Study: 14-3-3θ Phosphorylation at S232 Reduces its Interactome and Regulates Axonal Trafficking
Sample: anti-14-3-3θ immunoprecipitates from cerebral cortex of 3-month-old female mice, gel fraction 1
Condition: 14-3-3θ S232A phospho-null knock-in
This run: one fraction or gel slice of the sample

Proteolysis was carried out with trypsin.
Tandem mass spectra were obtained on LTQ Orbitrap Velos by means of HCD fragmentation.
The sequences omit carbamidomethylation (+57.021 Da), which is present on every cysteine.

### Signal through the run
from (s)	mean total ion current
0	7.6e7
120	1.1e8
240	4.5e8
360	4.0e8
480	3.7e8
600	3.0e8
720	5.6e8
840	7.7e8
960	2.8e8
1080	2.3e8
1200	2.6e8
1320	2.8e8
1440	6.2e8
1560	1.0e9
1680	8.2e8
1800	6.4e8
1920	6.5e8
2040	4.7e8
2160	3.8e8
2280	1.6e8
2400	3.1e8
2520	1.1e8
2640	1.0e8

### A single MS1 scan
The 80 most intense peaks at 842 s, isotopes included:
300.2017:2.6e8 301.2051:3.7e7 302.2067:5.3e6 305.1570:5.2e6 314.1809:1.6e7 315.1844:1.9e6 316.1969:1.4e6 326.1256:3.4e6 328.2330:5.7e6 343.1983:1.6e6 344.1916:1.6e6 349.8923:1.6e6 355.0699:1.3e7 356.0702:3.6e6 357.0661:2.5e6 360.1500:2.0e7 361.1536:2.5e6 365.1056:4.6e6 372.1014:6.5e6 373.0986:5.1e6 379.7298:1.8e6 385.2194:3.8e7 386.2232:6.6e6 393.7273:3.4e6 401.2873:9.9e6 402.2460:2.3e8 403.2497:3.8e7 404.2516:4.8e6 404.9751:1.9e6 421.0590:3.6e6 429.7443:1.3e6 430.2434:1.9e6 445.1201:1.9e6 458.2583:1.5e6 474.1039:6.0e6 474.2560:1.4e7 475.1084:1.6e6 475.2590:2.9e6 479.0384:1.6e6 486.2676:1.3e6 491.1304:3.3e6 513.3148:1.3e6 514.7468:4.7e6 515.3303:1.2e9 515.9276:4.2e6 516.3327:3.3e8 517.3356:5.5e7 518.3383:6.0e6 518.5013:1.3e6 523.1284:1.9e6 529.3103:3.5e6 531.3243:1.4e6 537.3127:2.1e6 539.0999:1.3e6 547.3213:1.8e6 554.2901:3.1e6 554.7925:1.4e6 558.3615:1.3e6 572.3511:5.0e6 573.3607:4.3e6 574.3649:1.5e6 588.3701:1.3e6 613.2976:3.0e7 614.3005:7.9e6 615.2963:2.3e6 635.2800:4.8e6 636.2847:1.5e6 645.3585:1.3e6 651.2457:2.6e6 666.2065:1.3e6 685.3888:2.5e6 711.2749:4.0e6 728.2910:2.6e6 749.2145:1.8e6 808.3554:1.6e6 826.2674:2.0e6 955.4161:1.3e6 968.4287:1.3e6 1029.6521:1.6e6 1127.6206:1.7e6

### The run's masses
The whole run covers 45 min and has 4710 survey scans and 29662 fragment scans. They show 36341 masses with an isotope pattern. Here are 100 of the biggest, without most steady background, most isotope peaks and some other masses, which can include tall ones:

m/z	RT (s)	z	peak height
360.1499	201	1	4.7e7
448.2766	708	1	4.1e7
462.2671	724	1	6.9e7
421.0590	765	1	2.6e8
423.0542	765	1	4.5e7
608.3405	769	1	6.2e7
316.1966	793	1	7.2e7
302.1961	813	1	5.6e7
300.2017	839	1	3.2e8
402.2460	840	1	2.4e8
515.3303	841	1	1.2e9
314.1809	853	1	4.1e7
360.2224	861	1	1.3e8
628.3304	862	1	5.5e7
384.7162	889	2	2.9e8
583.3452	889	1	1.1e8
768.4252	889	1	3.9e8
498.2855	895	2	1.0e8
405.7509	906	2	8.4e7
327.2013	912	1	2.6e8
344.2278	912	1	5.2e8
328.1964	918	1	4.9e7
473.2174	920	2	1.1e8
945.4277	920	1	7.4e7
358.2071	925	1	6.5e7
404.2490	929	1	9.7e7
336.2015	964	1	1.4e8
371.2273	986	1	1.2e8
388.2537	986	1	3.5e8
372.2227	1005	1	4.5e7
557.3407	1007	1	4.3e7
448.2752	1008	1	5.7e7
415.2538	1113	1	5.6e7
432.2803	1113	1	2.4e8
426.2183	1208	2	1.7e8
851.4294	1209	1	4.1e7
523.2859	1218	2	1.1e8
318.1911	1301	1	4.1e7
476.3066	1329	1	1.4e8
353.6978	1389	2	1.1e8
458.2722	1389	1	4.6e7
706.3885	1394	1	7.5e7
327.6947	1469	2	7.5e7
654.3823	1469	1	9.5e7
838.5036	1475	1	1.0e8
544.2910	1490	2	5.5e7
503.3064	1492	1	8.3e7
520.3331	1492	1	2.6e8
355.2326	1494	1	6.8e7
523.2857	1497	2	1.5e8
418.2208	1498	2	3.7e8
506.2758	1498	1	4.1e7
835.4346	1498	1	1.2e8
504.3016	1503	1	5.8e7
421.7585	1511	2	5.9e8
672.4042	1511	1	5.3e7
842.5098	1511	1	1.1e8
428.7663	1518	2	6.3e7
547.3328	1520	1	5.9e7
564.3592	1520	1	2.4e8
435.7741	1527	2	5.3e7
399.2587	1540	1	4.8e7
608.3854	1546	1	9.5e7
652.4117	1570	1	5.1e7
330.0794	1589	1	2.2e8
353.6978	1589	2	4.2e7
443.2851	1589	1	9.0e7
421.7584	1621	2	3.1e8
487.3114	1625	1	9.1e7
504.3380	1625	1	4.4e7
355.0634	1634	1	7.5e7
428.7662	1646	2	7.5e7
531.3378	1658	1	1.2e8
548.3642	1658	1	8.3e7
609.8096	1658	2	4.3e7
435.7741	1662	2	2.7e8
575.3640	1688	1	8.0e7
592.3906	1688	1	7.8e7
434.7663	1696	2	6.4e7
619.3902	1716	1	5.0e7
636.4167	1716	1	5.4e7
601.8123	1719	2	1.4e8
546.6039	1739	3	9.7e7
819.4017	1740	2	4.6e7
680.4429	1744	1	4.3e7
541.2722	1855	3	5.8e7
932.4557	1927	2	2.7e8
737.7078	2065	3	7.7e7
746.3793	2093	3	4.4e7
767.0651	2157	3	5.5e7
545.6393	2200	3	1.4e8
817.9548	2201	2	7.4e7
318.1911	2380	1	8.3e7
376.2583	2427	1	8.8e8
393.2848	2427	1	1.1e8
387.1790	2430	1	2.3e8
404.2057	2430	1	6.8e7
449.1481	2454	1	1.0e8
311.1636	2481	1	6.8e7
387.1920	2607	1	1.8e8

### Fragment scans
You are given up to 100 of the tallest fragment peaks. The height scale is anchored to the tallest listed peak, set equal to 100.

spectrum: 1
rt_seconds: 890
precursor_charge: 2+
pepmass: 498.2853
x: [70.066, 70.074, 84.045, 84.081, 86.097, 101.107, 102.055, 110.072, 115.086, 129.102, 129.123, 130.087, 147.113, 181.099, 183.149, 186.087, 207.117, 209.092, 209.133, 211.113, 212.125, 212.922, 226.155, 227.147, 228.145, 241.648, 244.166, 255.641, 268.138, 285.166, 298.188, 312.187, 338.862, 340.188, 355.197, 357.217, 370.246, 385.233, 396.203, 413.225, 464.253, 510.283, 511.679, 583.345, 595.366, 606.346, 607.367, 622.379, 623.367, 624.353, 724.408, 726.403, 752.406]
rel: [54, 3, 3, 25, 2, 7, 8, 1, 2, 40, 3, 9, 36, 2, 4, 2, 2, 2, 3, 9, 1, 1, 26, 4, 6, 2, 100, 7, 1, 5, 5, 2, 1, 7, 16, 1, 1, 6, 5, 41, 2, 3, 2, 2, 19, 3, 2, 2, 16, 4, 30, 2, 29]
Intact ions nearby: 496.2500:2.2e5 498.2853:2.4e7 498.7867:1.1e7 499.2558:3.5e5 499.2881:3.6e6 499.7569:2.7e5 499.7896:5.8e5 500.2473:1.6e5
Candidates, best first:
1) ARGQPLEPK (near certain, 99%)
Marked peaks: 147.113 -> y1 +K, 244.166 -> y2 +P, 583.345 -> y5 +PLE, 228.145 -> b2 +AR, 285.166 -> b3 +G, 413.225 -> b4 +Q, 207.117 -> b4²⁺, 510.283 -> b5 +P, 255.641 -> b5²⁺, 623.367 -> b6 +L, 312.187 -> b6²⁺, 752.406 -> b7 +E, 129.102 -> y1-H2O, 130.087 -> y1-NH3, 226.155 -> y2-H2O, 355.197 -> y3-H2O, 268.138 -> b3-NH3, 396.203 -> b4-NH3, 606.346 -> b6-NH3, 385.233 -> a4, 595.366 -> a6, 724.408 -> a7, 186.087 -> int(GQ), 340.188 -> int(PLE), 70.066 -> P immonium, 84.045 -> E-H2O immonium, 84.081 -> K-NH3 immonium, 86.097 -> L/I immonium, 101.107 -> K immonium, 102.055 -> E immonium

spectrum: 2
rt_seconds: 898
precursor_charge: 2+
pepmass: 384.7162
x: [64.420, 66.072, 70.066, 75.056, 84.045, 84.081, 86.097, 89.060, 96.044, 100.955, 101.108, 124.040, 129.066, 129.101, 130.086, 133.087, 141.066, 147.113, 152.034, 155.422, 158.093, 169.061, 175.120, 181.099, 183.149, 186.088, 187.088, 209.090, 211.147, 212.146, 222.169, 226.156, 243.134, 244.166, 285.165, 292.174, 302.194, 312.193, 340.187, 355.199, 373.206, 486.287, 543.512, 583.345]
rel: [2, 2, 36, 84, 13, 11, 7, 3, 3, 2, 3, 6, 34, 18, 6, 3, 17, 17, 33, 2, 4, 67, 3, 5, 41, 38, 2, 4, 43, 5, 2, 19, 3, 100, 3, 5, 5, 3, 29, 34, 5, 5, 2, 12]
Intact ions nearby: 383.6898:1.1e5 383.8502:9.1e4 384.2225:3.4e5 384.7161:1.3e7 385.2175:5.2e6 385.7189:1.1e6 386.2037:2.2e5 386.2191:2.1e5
Compared with scan 1, this peptide measures about 227.14 Da lighter. The peaks in common include scan 1's y1, y2 and y5. Shifted by that mass: scan 1's b4 to 186.088 (b2 here).
Candidates, best first:
1) GQPLEPK (near certain, 99%)
Marked peaks: 147.113 -> y1 +K, 244.166 -> y2 +P, 373.206 -> y3 +E, 486.287 -> y4 +L, 583.345 -> y5 +P, 292.174 -> y5²⁺, 186.088 -> b2 +GQ, 129.101 -> y1-H2O, 130.086 -> y1-NH3, 226.156 -> y2-H2O, 355.199 -> y3-H2O, 169.061 -> b2-NH3, 158.093 -> a2, 243.134 -> int(LE), 340.187 -> int(PLE), 70.066 -> P immonium, 84.045 -> E-H2O immonium, 84.081 -> K-NH3 immonium, 86.097 -> L/I immonium, 101.108 -> K immonium

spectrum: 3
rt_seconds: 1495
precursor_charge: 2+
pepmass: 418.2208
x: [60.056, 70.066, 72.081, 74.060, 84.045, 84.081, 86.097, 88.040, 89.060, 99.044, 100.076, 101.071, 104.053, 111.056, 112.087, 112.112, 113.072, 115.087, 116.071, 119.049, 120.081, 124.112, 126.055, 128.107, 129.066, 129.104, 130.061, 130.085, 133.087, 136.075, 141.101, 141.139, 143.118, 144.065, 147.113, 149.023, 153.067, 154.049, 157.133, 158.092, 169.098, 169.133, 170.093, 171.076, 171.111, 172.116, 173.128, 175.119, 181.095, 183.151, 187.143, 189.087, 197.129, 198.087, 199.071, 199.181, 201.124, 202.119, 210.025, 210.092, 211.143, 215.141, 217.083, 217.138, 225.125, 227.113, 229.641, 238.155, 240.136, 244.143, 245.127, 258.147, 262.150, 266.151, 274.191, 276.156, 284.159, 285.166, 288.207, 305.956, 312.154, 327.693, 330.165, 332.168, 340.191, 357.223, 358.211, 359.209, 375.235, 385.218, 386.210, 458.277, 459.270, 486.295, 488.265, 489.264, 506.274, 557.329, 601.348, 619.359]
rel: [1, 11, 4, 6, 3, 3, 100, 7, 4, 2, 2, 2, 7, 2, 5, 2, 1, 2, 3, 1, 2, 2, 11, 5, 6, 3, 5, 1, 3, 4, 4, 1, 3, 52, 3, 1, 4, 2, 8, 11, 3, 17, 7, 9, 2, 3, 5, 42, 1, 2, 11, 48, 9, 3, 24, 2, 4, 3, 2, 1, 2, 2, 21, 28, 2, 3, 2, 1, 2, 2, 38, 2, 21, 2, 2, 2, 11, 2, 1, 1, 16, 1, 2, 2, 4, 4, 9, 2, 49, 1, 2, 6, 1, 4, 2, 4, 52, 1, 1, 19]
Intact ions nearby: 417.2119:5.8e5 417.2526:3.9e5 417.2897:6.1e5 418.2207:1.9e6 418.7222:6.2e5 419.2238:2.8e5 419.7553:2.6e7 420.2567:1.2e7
Candidates, best first:
1) DTLMISR (near certain, 98%)
Marked peaks: 175.119 -> y1 +R, 262.150 -> y2 +S, 375.235 -> y3 +I, 506.274 -> y4 +M, 619.359 -> y5 +L, 217.083 -> b2 +DT, 330.165 -> b3 +L, 158.092 -> y1-NH3, 244.143 -> y2-H2O, 245.127 -> y2-NH3, 357.223 -> y3-H2O, 358.211 -> y3-NH3, 488.265 -> y4-H2O, 601.348 -> y5-H2O, 199.071 -> b2-H2O, 312.154 -> b3-H2O, 88.040 -> a1, 189.087 -> a2, 173.128 -> int(IS-CO), 187.143 -> int(TL-CO), 197.129 -> int(TL-H2O), 201.124 -> int(IS), 215.141 -> int(TL), 74.060 -> T immonium, 86.097 -> L/I immonium, 104.053 -> M immonium, 112.087 -> R-NH3 immonium

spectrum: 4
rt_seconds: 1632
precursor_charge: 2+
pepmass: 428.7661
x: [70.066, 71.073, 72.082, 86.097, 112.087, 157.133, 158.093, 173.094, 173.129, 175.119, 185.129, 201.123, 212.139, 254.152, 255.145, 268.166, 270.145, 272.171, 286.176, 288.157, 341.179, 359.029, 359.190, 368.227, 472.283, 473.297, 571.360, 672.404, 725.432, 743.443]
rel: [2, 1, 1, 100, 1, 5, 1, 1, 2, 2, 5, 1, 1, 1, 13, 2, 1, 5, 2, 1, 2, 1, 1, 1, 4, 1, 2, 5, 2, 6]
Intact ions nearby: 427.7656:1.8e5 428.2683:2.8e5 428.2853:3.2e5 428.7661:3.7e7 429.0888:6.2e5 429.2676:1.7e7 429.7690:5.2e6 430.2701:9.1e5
Candidates, best first:
1) VTIASLPR (likely, 65%)
2) ALRMLPR (long shot, 5%)
3) other (long shot, 30%)
Marked peaks for the first candidate: 175.119 -> y1 +R, 272.171 -> y2 +P, 201.123 -> b2 +VT, 472.283 -> b5 +IAS, 158.093 -> y1-NH3, 255.145 -> y2-NH3, 368.227 -> y3-NH3, 173.129 -> a2, 157.133 -> int(IA-CO), 185.129 -> int(IA), 268.166 -> int(TIA-H2O), 286.176 -> int(TIA), 70.066 -> P immonium, 72.082 -> V immonium, 86.097 -> L/I immonium, 112.087 -> R-NH3 immonium

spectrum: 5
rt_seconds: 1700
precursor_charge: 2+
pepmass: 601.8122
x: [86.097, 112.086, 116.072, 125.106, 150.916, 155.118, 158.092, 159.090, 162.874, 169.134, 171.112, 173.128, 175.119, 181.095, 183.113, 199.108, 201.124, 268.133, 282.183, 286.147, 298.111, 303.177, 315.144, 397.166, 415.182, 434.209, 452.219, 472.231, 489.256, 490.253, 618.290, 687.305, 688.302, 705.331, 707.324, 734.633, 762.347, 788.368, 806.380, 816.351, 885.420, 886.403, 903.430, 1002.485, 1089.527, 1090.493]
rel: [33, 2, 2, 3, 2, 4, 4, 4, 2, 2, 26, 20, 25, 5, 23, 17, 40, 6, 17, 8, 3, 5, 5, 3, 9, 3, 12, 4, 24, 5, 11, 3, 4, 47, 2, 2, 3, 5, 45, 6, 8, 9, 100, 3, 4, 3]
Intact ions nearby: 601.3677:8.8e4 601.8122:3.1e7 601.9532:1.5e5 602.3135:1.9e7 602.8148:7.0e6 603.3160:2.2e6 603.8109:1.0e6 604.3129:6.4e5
Candidates, best first:
1) LSVPTSEWQR (near certain, 99%)
Marked peaks: 175.119 -> y1 +R, 303.177 -> y2 +Q, 489.256 -> y3 +W, 618.290 -> y4 +E, 705.331 -> y5 +S, 806.380 -> y6 +T, 903.430 -> y7 +P, 452.219 -> y7²⁺, 1089.527 -> y9 +SV, 201.124 -> b2 +LS, 158.092 -> y1-NH3, 286.147 -> y2-NH3, 472.231 -> y3-NH3, 688.302 -> y5-NH3, 788.368 -> y6-H2O, 885.420 -> y7-H2O, 886.403 -> y7-NH3, 183.113 -> b2-H2O, 282.183 -> b3-H2O, 173.128 -> a2, 171.112 -> int(PT-CO), 181.095 -> int(PT-H2O), 199.108 -> int(PT), 315.144 -> int(WQ), 415.182 -> int(PTSE), 86.097 -> L/I immonium, 112.086 -> R-NH3 immonium, 159.090 -> W immonium

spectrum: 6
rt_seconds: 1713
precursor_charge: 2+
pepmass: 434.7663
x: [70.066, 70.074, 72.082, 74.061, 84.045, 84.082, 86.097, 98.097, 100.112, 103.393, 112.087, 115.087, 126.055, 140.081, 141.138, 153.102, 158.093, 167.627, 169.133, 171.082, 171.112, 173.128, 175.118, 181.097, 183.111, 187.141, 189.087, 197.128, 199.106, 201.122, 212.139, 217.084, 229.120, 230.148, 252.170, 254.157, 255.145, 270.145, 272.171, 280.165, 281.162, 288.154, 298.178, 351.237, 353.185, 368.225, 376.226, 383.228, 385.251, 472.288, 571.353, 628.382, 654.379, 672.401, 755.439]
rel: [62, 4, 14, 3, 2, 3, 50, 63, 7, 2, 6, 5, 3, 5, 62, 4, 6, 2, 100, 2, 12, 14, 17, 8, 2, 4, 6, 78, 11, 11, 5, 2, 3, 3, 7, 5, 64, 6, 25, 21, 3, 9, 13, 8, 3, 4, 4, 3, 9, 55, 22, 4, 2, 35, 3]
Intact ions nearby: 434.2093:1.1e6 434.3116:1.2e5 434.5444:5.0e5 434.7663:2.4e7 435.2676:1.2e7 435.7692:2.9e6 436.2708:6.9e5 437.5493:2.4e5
Candidates, best first:
1) LSPVISPR (very likely, 95%)
Marked peaks: 175.118 -> y1 +R, 272.171 -> y2 +P, 472.288 -> y4 +IS, 571.353 -> y5 +V, 755.439 -> y7 +SP, 201.122 -> b2 +LS, 298.178 -> b3 +P, 158.093 -> y1-NH3, 255.145 -> y2-NH3, 183.111 -> b2-H2O, 280.165 -> b3-H2O, 173.128 -> a2, 169.133 -> int(PV-CO), 197.128 -> int(PV), 70.066 -> P immonium, 72.082 -> V immonium, 86.097 -> L/I immonium, 112.087 -> R-NH3 immonium

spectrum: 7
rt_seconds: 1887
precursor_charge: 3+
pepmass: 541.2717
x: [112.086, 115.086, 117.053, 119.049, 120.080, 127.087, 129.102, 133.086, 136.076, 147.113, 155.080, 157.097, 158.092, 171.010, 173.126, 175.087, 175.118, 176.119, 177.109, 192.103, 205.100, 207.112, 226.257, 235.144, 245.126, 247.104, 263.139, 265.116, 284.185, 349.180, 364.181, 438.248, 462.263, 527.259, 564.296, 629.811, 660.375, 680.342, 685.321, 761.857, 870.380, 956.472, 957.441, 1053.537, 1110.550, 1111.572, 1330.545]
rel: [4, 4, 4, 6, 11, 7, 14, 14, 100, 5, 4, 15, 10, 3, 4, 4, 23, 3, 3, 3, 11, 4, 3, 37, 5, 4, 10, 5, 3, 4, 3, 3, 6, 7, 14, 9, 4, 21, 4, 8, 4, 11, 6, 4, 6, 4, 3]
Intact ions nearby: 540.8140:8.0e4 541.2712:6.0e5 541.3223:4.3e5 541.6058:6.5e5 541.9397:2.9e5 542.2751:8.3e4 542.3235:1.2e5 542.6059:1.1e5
Candidates, best first:
1) VYTMGPPREELSSR (near certain, 99%)
Marked peaks: 175.118 -> y1 +R, 349.180 -> y3 +SS, 462.263 -> y4 +L, 564.296 -> y10²⁺, 629.811 -> y11²⁺ +M, 680.342 -> y12²⁺ +T, 761.857 -> y13²⁺ +Y, 263.139 -> b2 +VY, 364.181 -> b3 +T, 158.092 -> y1-NH3, 956.472 -> y8-NH3, 1053.537 -> y9-NH3, 527.259 -> y9-NH3²⁺, 1110.550 -> y10-NH3, 245.126 -> b2-H2O, 235.144 -> a2, 127.087 -> int(GP-CO), 155.080 -> int(GP), 265.116 -> int(YT), 112.086 -> R-NH3 immonium, 136.076 -> Y immonium

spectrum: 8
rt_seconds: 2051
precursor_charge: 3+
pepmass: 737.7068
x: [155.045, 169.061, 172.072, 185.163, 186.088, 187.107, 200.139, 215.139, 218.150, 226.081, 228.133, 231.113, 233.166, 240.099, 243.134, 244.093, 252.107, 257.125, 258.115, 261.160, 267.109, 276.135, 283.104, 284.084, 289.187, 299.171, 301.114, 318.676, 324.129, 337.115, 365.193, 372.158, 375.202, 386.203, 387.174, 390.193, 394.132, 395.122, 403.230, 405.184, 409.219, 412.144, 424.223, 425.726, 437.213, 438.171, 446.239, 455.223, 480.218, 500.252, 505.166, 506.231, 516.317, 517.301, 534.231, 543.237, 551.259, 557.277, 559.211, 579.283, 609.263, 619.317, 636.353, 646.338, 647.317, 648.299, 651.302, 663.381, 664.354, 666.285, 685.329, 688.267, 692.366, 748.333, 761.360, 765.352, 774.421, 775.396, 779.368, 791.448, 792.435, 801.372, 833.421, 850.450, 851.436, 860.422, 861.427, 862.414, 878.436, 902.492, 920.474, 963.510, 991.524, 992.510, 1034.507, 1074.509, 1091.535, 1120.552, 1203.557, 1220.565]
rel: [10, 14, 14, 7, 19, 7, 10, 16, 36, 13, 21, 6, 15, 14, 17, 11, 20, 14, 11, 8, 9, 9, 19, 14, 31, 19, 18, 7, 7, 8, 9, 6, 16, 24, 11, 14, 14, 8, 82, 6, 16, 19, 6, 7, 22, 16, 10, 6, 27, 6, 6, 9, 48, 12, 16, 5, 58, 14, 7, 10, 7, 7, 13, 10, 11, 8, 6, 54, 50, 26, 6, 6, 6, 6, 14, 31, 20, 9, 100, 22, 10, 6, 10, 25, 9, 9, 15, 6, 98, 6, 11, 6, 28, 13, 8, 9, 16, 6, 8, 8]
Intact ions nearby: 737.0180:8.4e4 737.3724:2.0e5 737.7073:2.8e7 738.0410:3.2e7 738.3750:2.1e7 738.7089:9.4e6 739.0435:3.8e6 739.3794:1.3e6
Candidates, best first:
1) LGEHNIDVLEGNEQFINAAK (near certain, 99%)
Marked peaks: 218.150 -> y2 +AK, 289.187 -> y3 +A, 403.230 -> y4 +N, 516.317 -> y5 +I, 663.381 -> y6 +F, 791.448 -> y7 +Q, 920.474 -> y8 +E, 1034.507 -> y9 +N, 1091.535 -> y10 +G, 437.213 -> b4, 551.259 -> b5 +N, 276.135 -> b5²⁺, 664.354 -> b6 +I, 779.368 -> b7 +D, 390.193 -> b7²⁺, 878.436 -> b8 +V, 991.524 -> b9 +L, 1120.552 -> b10 +E, 200.139 -> y2-H2O, 386.203 -> y4-NH3, 774.421 -> y7-NH3, 1074.509 -> y10-NH3, 1203.557 -> y11-NH3, 534.231 -> b5-NH3, 646.338 -> b6-H2O, 647.317 -> b6-NH3, 761.360 -> b7-H2O, 860.422 -> b8-H2O, 861.427 -> b8-NH3, 409.219 -> a4, 172.072 -> int(GN), 186.088 -> int(NA), 215.139 -> int(LE-CO), 226.081 -> int(NE-H2O), 228.133 -> int(NI), 233.166 -> int(FI-CO), 243.134 -> int(LE), 244.093 -> int(NE), 252.107 -> int(HN), 257.125 -> int(NAA), 261.160 -> int(FI), 267.109 -> int(EH), 283.104 -> int(EGN-H2O), 299.171 -> int(INA), 301.114 -> int(EGN), 324.129 -> int(GEH), 365.193 -> int(HNI), 375.202 -> int(FIN), 438.171 -> int(GEHN), 446.239 -> int(FINA), 480.218 -> int(HNID)

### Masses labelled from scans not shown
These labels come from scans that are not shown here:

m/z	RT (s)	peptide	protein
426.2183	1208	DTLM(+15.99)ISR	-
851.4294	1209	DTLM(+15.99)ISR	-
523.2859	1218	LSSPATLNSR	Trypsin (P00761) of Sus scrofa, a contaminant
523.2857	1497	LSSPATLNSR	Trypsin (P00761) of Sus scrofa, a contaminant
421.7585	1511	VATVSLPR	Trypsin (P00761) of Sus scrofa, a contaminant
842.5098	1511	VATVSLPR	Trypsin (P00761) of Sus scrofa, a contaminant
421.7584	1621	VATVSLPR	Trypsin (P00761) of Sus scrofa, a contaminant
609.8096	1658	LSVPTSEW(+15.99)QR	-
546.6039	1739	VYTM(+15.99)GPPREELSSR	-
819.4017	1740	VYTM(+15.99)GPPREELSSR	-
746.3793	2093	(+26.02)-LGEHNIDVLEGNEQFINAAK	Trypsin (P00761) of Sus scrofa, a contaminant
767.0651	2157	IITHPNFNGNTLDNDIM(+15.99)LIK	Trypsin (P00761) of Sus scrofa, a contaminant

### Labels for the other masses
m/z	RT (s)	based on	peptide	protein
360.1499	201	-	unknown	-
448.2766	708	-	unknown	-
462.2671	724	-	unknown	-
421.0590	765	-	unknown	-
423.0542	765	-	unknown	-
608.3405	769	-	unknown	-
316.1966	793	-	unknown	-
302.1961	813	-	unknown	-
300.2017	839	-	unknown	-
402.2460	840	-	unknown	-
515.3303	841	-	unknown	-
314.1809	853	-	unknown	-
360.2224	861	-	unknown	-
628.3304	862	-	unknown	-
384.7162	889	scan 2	GQPLEPK	-
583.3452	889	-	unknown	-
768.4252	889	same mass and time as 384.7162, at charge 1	GQPLEPK	-
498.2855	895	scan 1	ARGQPLEPK	-
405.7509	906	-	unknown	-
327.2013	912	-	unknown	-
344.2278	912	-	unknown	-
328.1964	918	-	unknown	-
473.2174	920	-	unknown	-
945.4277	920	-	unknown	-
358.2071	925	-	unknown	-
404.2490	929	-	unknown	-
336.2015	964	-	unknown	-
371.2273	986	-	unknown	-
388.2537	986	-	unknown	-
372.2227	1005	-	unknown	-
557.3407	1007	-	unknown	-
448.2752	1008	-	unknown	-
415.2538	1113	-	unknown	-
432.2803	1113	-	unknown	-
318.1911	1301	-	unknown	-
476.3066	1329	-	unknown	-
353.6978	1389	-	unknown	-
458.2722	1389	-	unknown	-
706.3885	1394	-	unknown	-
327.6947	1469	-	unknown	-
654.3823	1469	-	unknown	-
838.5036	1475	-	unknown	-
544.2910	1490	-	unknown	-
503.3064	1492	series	probably a PEG-type polymer or detergent, one of a series 44.026 Da apart in neutral mass	-
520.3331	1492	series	probably a PEG-type polymer or detergent, one of a series 44.026 Da apart in neutral mass	-
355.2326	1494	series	probably a PEG-type polymer or detergent, one of a series 44.026 Da apart in neutral mass	-
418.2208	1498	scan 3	DTLMISR	-
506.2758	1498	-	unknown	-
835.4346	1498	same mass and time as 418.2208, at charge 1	DTLMISR	-
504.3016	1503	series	probably a PEG-type polymer or detergent, one of a series 44.026 Da apart in neutral mass	-
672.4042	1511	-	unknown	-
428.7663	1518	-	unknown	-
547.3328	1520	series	probably a PEG-type polymer or detergent, one of a series 44.026 Da apart in neutral mass	-
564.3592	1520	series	probably a PEG-type polymer or detergent, one of a series 44.026 Da apart in neutral mass	-
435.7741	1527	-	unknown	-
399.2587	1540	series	probably a PEG-type polymer or detergent, one of a series 44.026 Da apart in neutral mass	-
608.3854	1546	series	probably a PEG-type polymer or detergent, one of a series 44.026 Da apart in neutral mass	-
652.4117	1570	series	probably a PEG-type polymer or detergent, one of a series 44.026 Da apart in neutral mass	-
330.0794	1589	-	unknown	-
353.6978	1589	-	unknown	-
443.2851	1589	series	probably a PEG-type polymer or detergent, one of a series 44.026 Da apart in neutral mass	-
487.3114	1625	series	probably a PEG-type polymer or detergent, one of a series 44.026 Da apart in neutral mass	-
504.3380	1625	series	probably a PEG-type polymer or detergent, one of a series 44.026 Da apart in neutral mass	-
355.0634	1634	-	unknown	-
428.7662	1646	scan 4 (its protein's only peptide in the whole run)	VTIASLPR (uncertain)	Irag2, if the peptide is right (rests on one peptide)
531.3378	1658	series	probably a PEG-type polymer or detergent, one of a series 44.026 Da apart in neutral mass	-
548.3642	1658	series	probably a PEG-type polymer or detergent, one of a series 44.026 Da apart in neutral mass	-
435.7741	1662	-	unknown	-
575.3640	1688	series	probably a PEG-type polymer or detergent, one of a series 44.026 Da apart in neutral mass	-
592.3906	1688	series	probably a PEG-type polymer or detergent, one of a series 44.026 Da apart in neutral mass	-
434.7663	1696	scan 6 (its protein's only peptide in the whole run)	LSPVISPR	Pde4d (rests on one peptide)
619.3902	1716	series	probably a PEG-type polymer or detergent, one of a series 44.026 Da apart in neutral mass	-
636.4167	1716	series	probably a PEG-type polymer or detergent, one of a series 44.026 Da apart in neutral mass	-
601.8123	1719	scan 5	LSVPTSEWQR	-
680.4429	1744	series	probably a PEG-type polymer or detergent, one of a series 44.026 Da apart in neutral mass	-
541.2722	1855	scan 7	VYTMGPPREELSSR	-
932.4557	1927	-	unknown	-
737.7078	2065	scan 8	LGEHNIDVLEGNEQFINAAK	Trypsin (P00761) of Sus scrofa, a contaminant
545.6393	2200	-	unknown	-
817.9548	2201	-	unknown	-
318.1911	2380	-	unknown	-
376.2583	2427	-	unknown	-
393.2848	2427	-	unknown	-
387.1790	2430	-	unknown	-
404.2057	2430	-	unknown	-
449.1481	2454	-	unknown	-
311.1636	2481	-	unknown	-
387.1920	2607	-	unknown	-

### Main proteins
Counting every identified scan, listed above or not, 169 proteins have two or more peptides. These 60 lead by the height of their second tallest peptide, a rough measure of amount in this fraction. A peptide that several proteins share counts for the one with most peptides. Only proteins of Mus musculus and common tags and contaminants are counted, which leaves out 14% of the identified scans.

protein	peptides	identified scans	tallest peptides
Trypsin (P00761, Sus scrofa), a common contaminant	17	152	5.9e8 1.5e8 7.7e7
Keratin, type II cytoskeletal 1 (KRT1, P04264, Homo sapiens), a common contaminant	30	96	1.1e7 9.7e6 8.9e6
Spectrin beta chain, non-erythrocytic 1 (Sptbn1, Q62261)	40	81	7.2e7 9.3e6 4.3e6
Sodium/potassium-transporting ATPase subunit alpha-3 (Atp1a3, Q6PIC6)	36	143	1.2e7 9.1e6 8.2e6
SRC kinase signaling inhibitor 1 (Srcin1, Q9QWI6)	67	227	6.8e6 5.6e6 4.3e6
Heat shock cognate 71 kDa protein (Hspa8, P63017)	27	93	5.4e6 4.9e6 4.2e6
Neurofilament light polypeptide (Nefl, P08551)	24	43	5.1e6 4.8e6 3.1e6
Keratin, type I cytoskeletal 10 (KRT10, P13645, Homo sapiens), a common contaminant	19	70	5.4e6 3.6e6 3.5e6
Keratin, type I cytoskeletal 9 (KRT9, P35527, Homo sapiens), a common contaminant	14	33	5.9e6 3.5e6 3.5e6
Keratin, type II cytoskeletal 2 epidermal (KRT2, P35908, Homo sapiens), a common contaminant	19	42	7.4e6 3.4e6 3.2e6
14-3-3 protein theta (Ywhaq, P68254)	5	18	7.4e6 3.3e6 2.5e6
Calcium/calmodulin-dependent protein kinase type II subunit alpha (Camk2a, P11798)	18	49	3.4e6 3.2e6 3.2e6
Plasma membrane calcium-transporting ATPase 2 (Atp2b2, Q9R0K7)	13	21	4.2e6 3.1e6 2.6e6
Sodium/potassium-transporting ATPase subunit alpha-1 (Atp1a1, Q8VDN2)	11	21	2.8e6 2.8e6 9.2e5
Spectrin alpha chain, non-erythrocytic 1 (Sptan1, P16546)	67	139	2.9e6 2.7e6 2.3e6
Microtubule-associated protein 2 (Map2, P20357)	20	41	5.2e6 2.6e6 2.1e6
Immunoglobulin heavy constant gamma 2B (Ighg2b, P01867)	7	20	3.3e6 2.6e6 2.4e6
Potassium/sodium hyperpolarization-activated cyclic nucleotide-gated channel 2 (Hcn2, O88703)	7	15	7.2e6 2.6e6 2.5e6
Clathrin heavy chain 1 (Cltc, Q68FD5)	30	79	2.5e6 2.4e6 2.0e6
Serine/threonine-protein kinase MARK1 (Mark1, Q8VHJ5)	16	32	2.3e6 2.3e6 2.0e6
Neurofilament medium polypeptide (Nefm, P08553)	17	39	2.4e6 2.0e6 1.7e6
Dihydropyrimidinase-related protein 2 (Dpysl2, O08553)	16	40	2.1e6 1.9e6 1.8e6
Disintegrin and metalloproteinase domain-containing protein 22 (Adam22, Q9R1V6)	13	32	2.4e6 1.9e6 1.7e6
Tubulin alpha-1A chain (Tuba1a, P68369) (or a close relative)	9	18	2.5e6 1.9e6 1.2e6
Nck-associated protein 1 (Nckap1, P28660)	7	8	1.9e6 1.9e6 1.4e6
14-3-3 protein zeta/delta (Ywhaz, P63101)	5	11	3.3e6 1.8e6 1.3e6
Myelin proteolipid protein (Plp1, P60202)	3	7	4.2e6 1.8e6 1.2e6
Excitatory amino acid transporter 2 (Slc1a2, P43006)	6	15	2.1e6 1.6e6 1.6e6
Catenin alpha-2 (Ctnna2, Q61301)	7	8	1.8e6 1.6e6 8.4e5
Dynamin-1 (Dnm1, P39053)	17	25	3.0e6 1.5e6 9.7e5
Microtubule-associated protein 1A (Map1a, Q9QYR6)	11	14	1.8e6 1.5e6 1.4e6
Plasma membrane calcium-transporting ATPase 1 (Atp2b1, G5E829)	7	13	1.8e6 1.5e6 9.3e5
Serine/threonine-protein kinase DCLK1 (Dclk1, Q9JLM8)	9	12	2.2e6 1.5e6 7.9e5
HECT-type E3 ubiquitin transferase (Herc1, E9PZP8)	25	37	1.7e6 1.4e6 1.3e6
Ras/Rap GTPase-activating protein SynGAP (Syngap1, F6SEU4)	19	31	1.7e6 1.4e6 1.3e6
Breakpoint cluster region protein (Bcr, Q6PAJ1)	14	20	1.6e6 1.4e6 1.1e6
Glyceraldehyde-3-phosphate dehydrogenase (Gapdh, P16858)	2	5	1.5e6 1.4e6
Myosin-10 (Myh10, Q61879)	29	58	2.0e6 1.3e6 1.3e6
Protein bassoon (Bsn, O88737)	22	30	2.5e6 1.3e6 1.0e6
Cytoplasmic FMR1-interacting protein 2 (Cyfip2, Q5SQX6)	9	18	1.4e6 1.3e6 1.2e6
Heat shock protein HSP 90-beta (Hsp90ab1, P11499)	8	15	2.5e6 1.3e6 1.3e6
Ankyrin-2 (Ank2, Q8C8R3)	18	31	1.3e6 1.2e6 8.6e5
Spectrin beta chain (Sptbn2, Q68FG2)	15	26	1.2e6 1.2e6 1.1e6
SLIT-ROBO Rho GTPase-activating protein 2 (Srgap2, Q91Z67)	9	13	1.4e6 1.2e6 5.9e5
Stress-70 protein, mitochondrial (Hspa9, P38647)	7	9	1.5e6 1.2e6 6.3e5
Albumin (ALB, P02769, Bos taurus), a common contaminant	3	4	1.5e6 1.2e6 4.3e5
Jouberin (Ahi1, Q8K3E5)	17	28	1.2e6 1.1e6 8.9e5
AP-2 complex subunit alpha-1 (Ap2a1, P17426)	15	24	3.8e6 1.1e6 8.3e5
IQ motif and SEC7 domain-containing protein 1 (Iqsec1, Q8R0S2)	12	20	1.4e6 1.1e6 1.1e6
Contactin-1 (Cntn1, P12960)	11	19	1.1e6 1.1e6 9.8e5
Catenin beta-1 (Ctnnb1, Q02248)	9	19	2.4e6 1.1e6 8.7e5
Sodium/potassium-transporting ATPase subunit alpha-2 (Atp1a2, Q6PIE5)	8	15	4.3e6 1.1e6 9.2e5
Regulating synaptic membrane exocytosis protein 1 (Rims1, Q99NE5)	9	13	1.5e6 1.1e6 5.4e5
NCK-interacting protein with SH3 domain (Nckipsd, Q9ESJ4)	8	13	1.2e6 1.1e6 7.2e5
ERC protein 2 (Erc2, Q6PH08)	5	8	1.2e6 1.1e6 1.0e6
Phosphofurin acidic cluster sorting protein 1 (Pacs1, Q8K212)	8	17	1.5e6 1.0e6 7.8e5
V-type proton ATPase 116 kDa subunit a 1 (Atp6v0a1, Q9Z1G4)	8	16	1.3e6 1.0e6 9.8e5
Kinesin heavy chain isoform 5C (Kif5c, P28738)	10	14	1.4e6 1.0e6 8.5e5
Huntingtin-associated protein 1 (Hap1, O35668)	8	12	1.0e6 1.0e6 9.2e5
Tubulin beta-2A chain (Tubb2a, Q7TMM9) (or a close relative)	5	10	1.3e6 1.0e6 5.0e5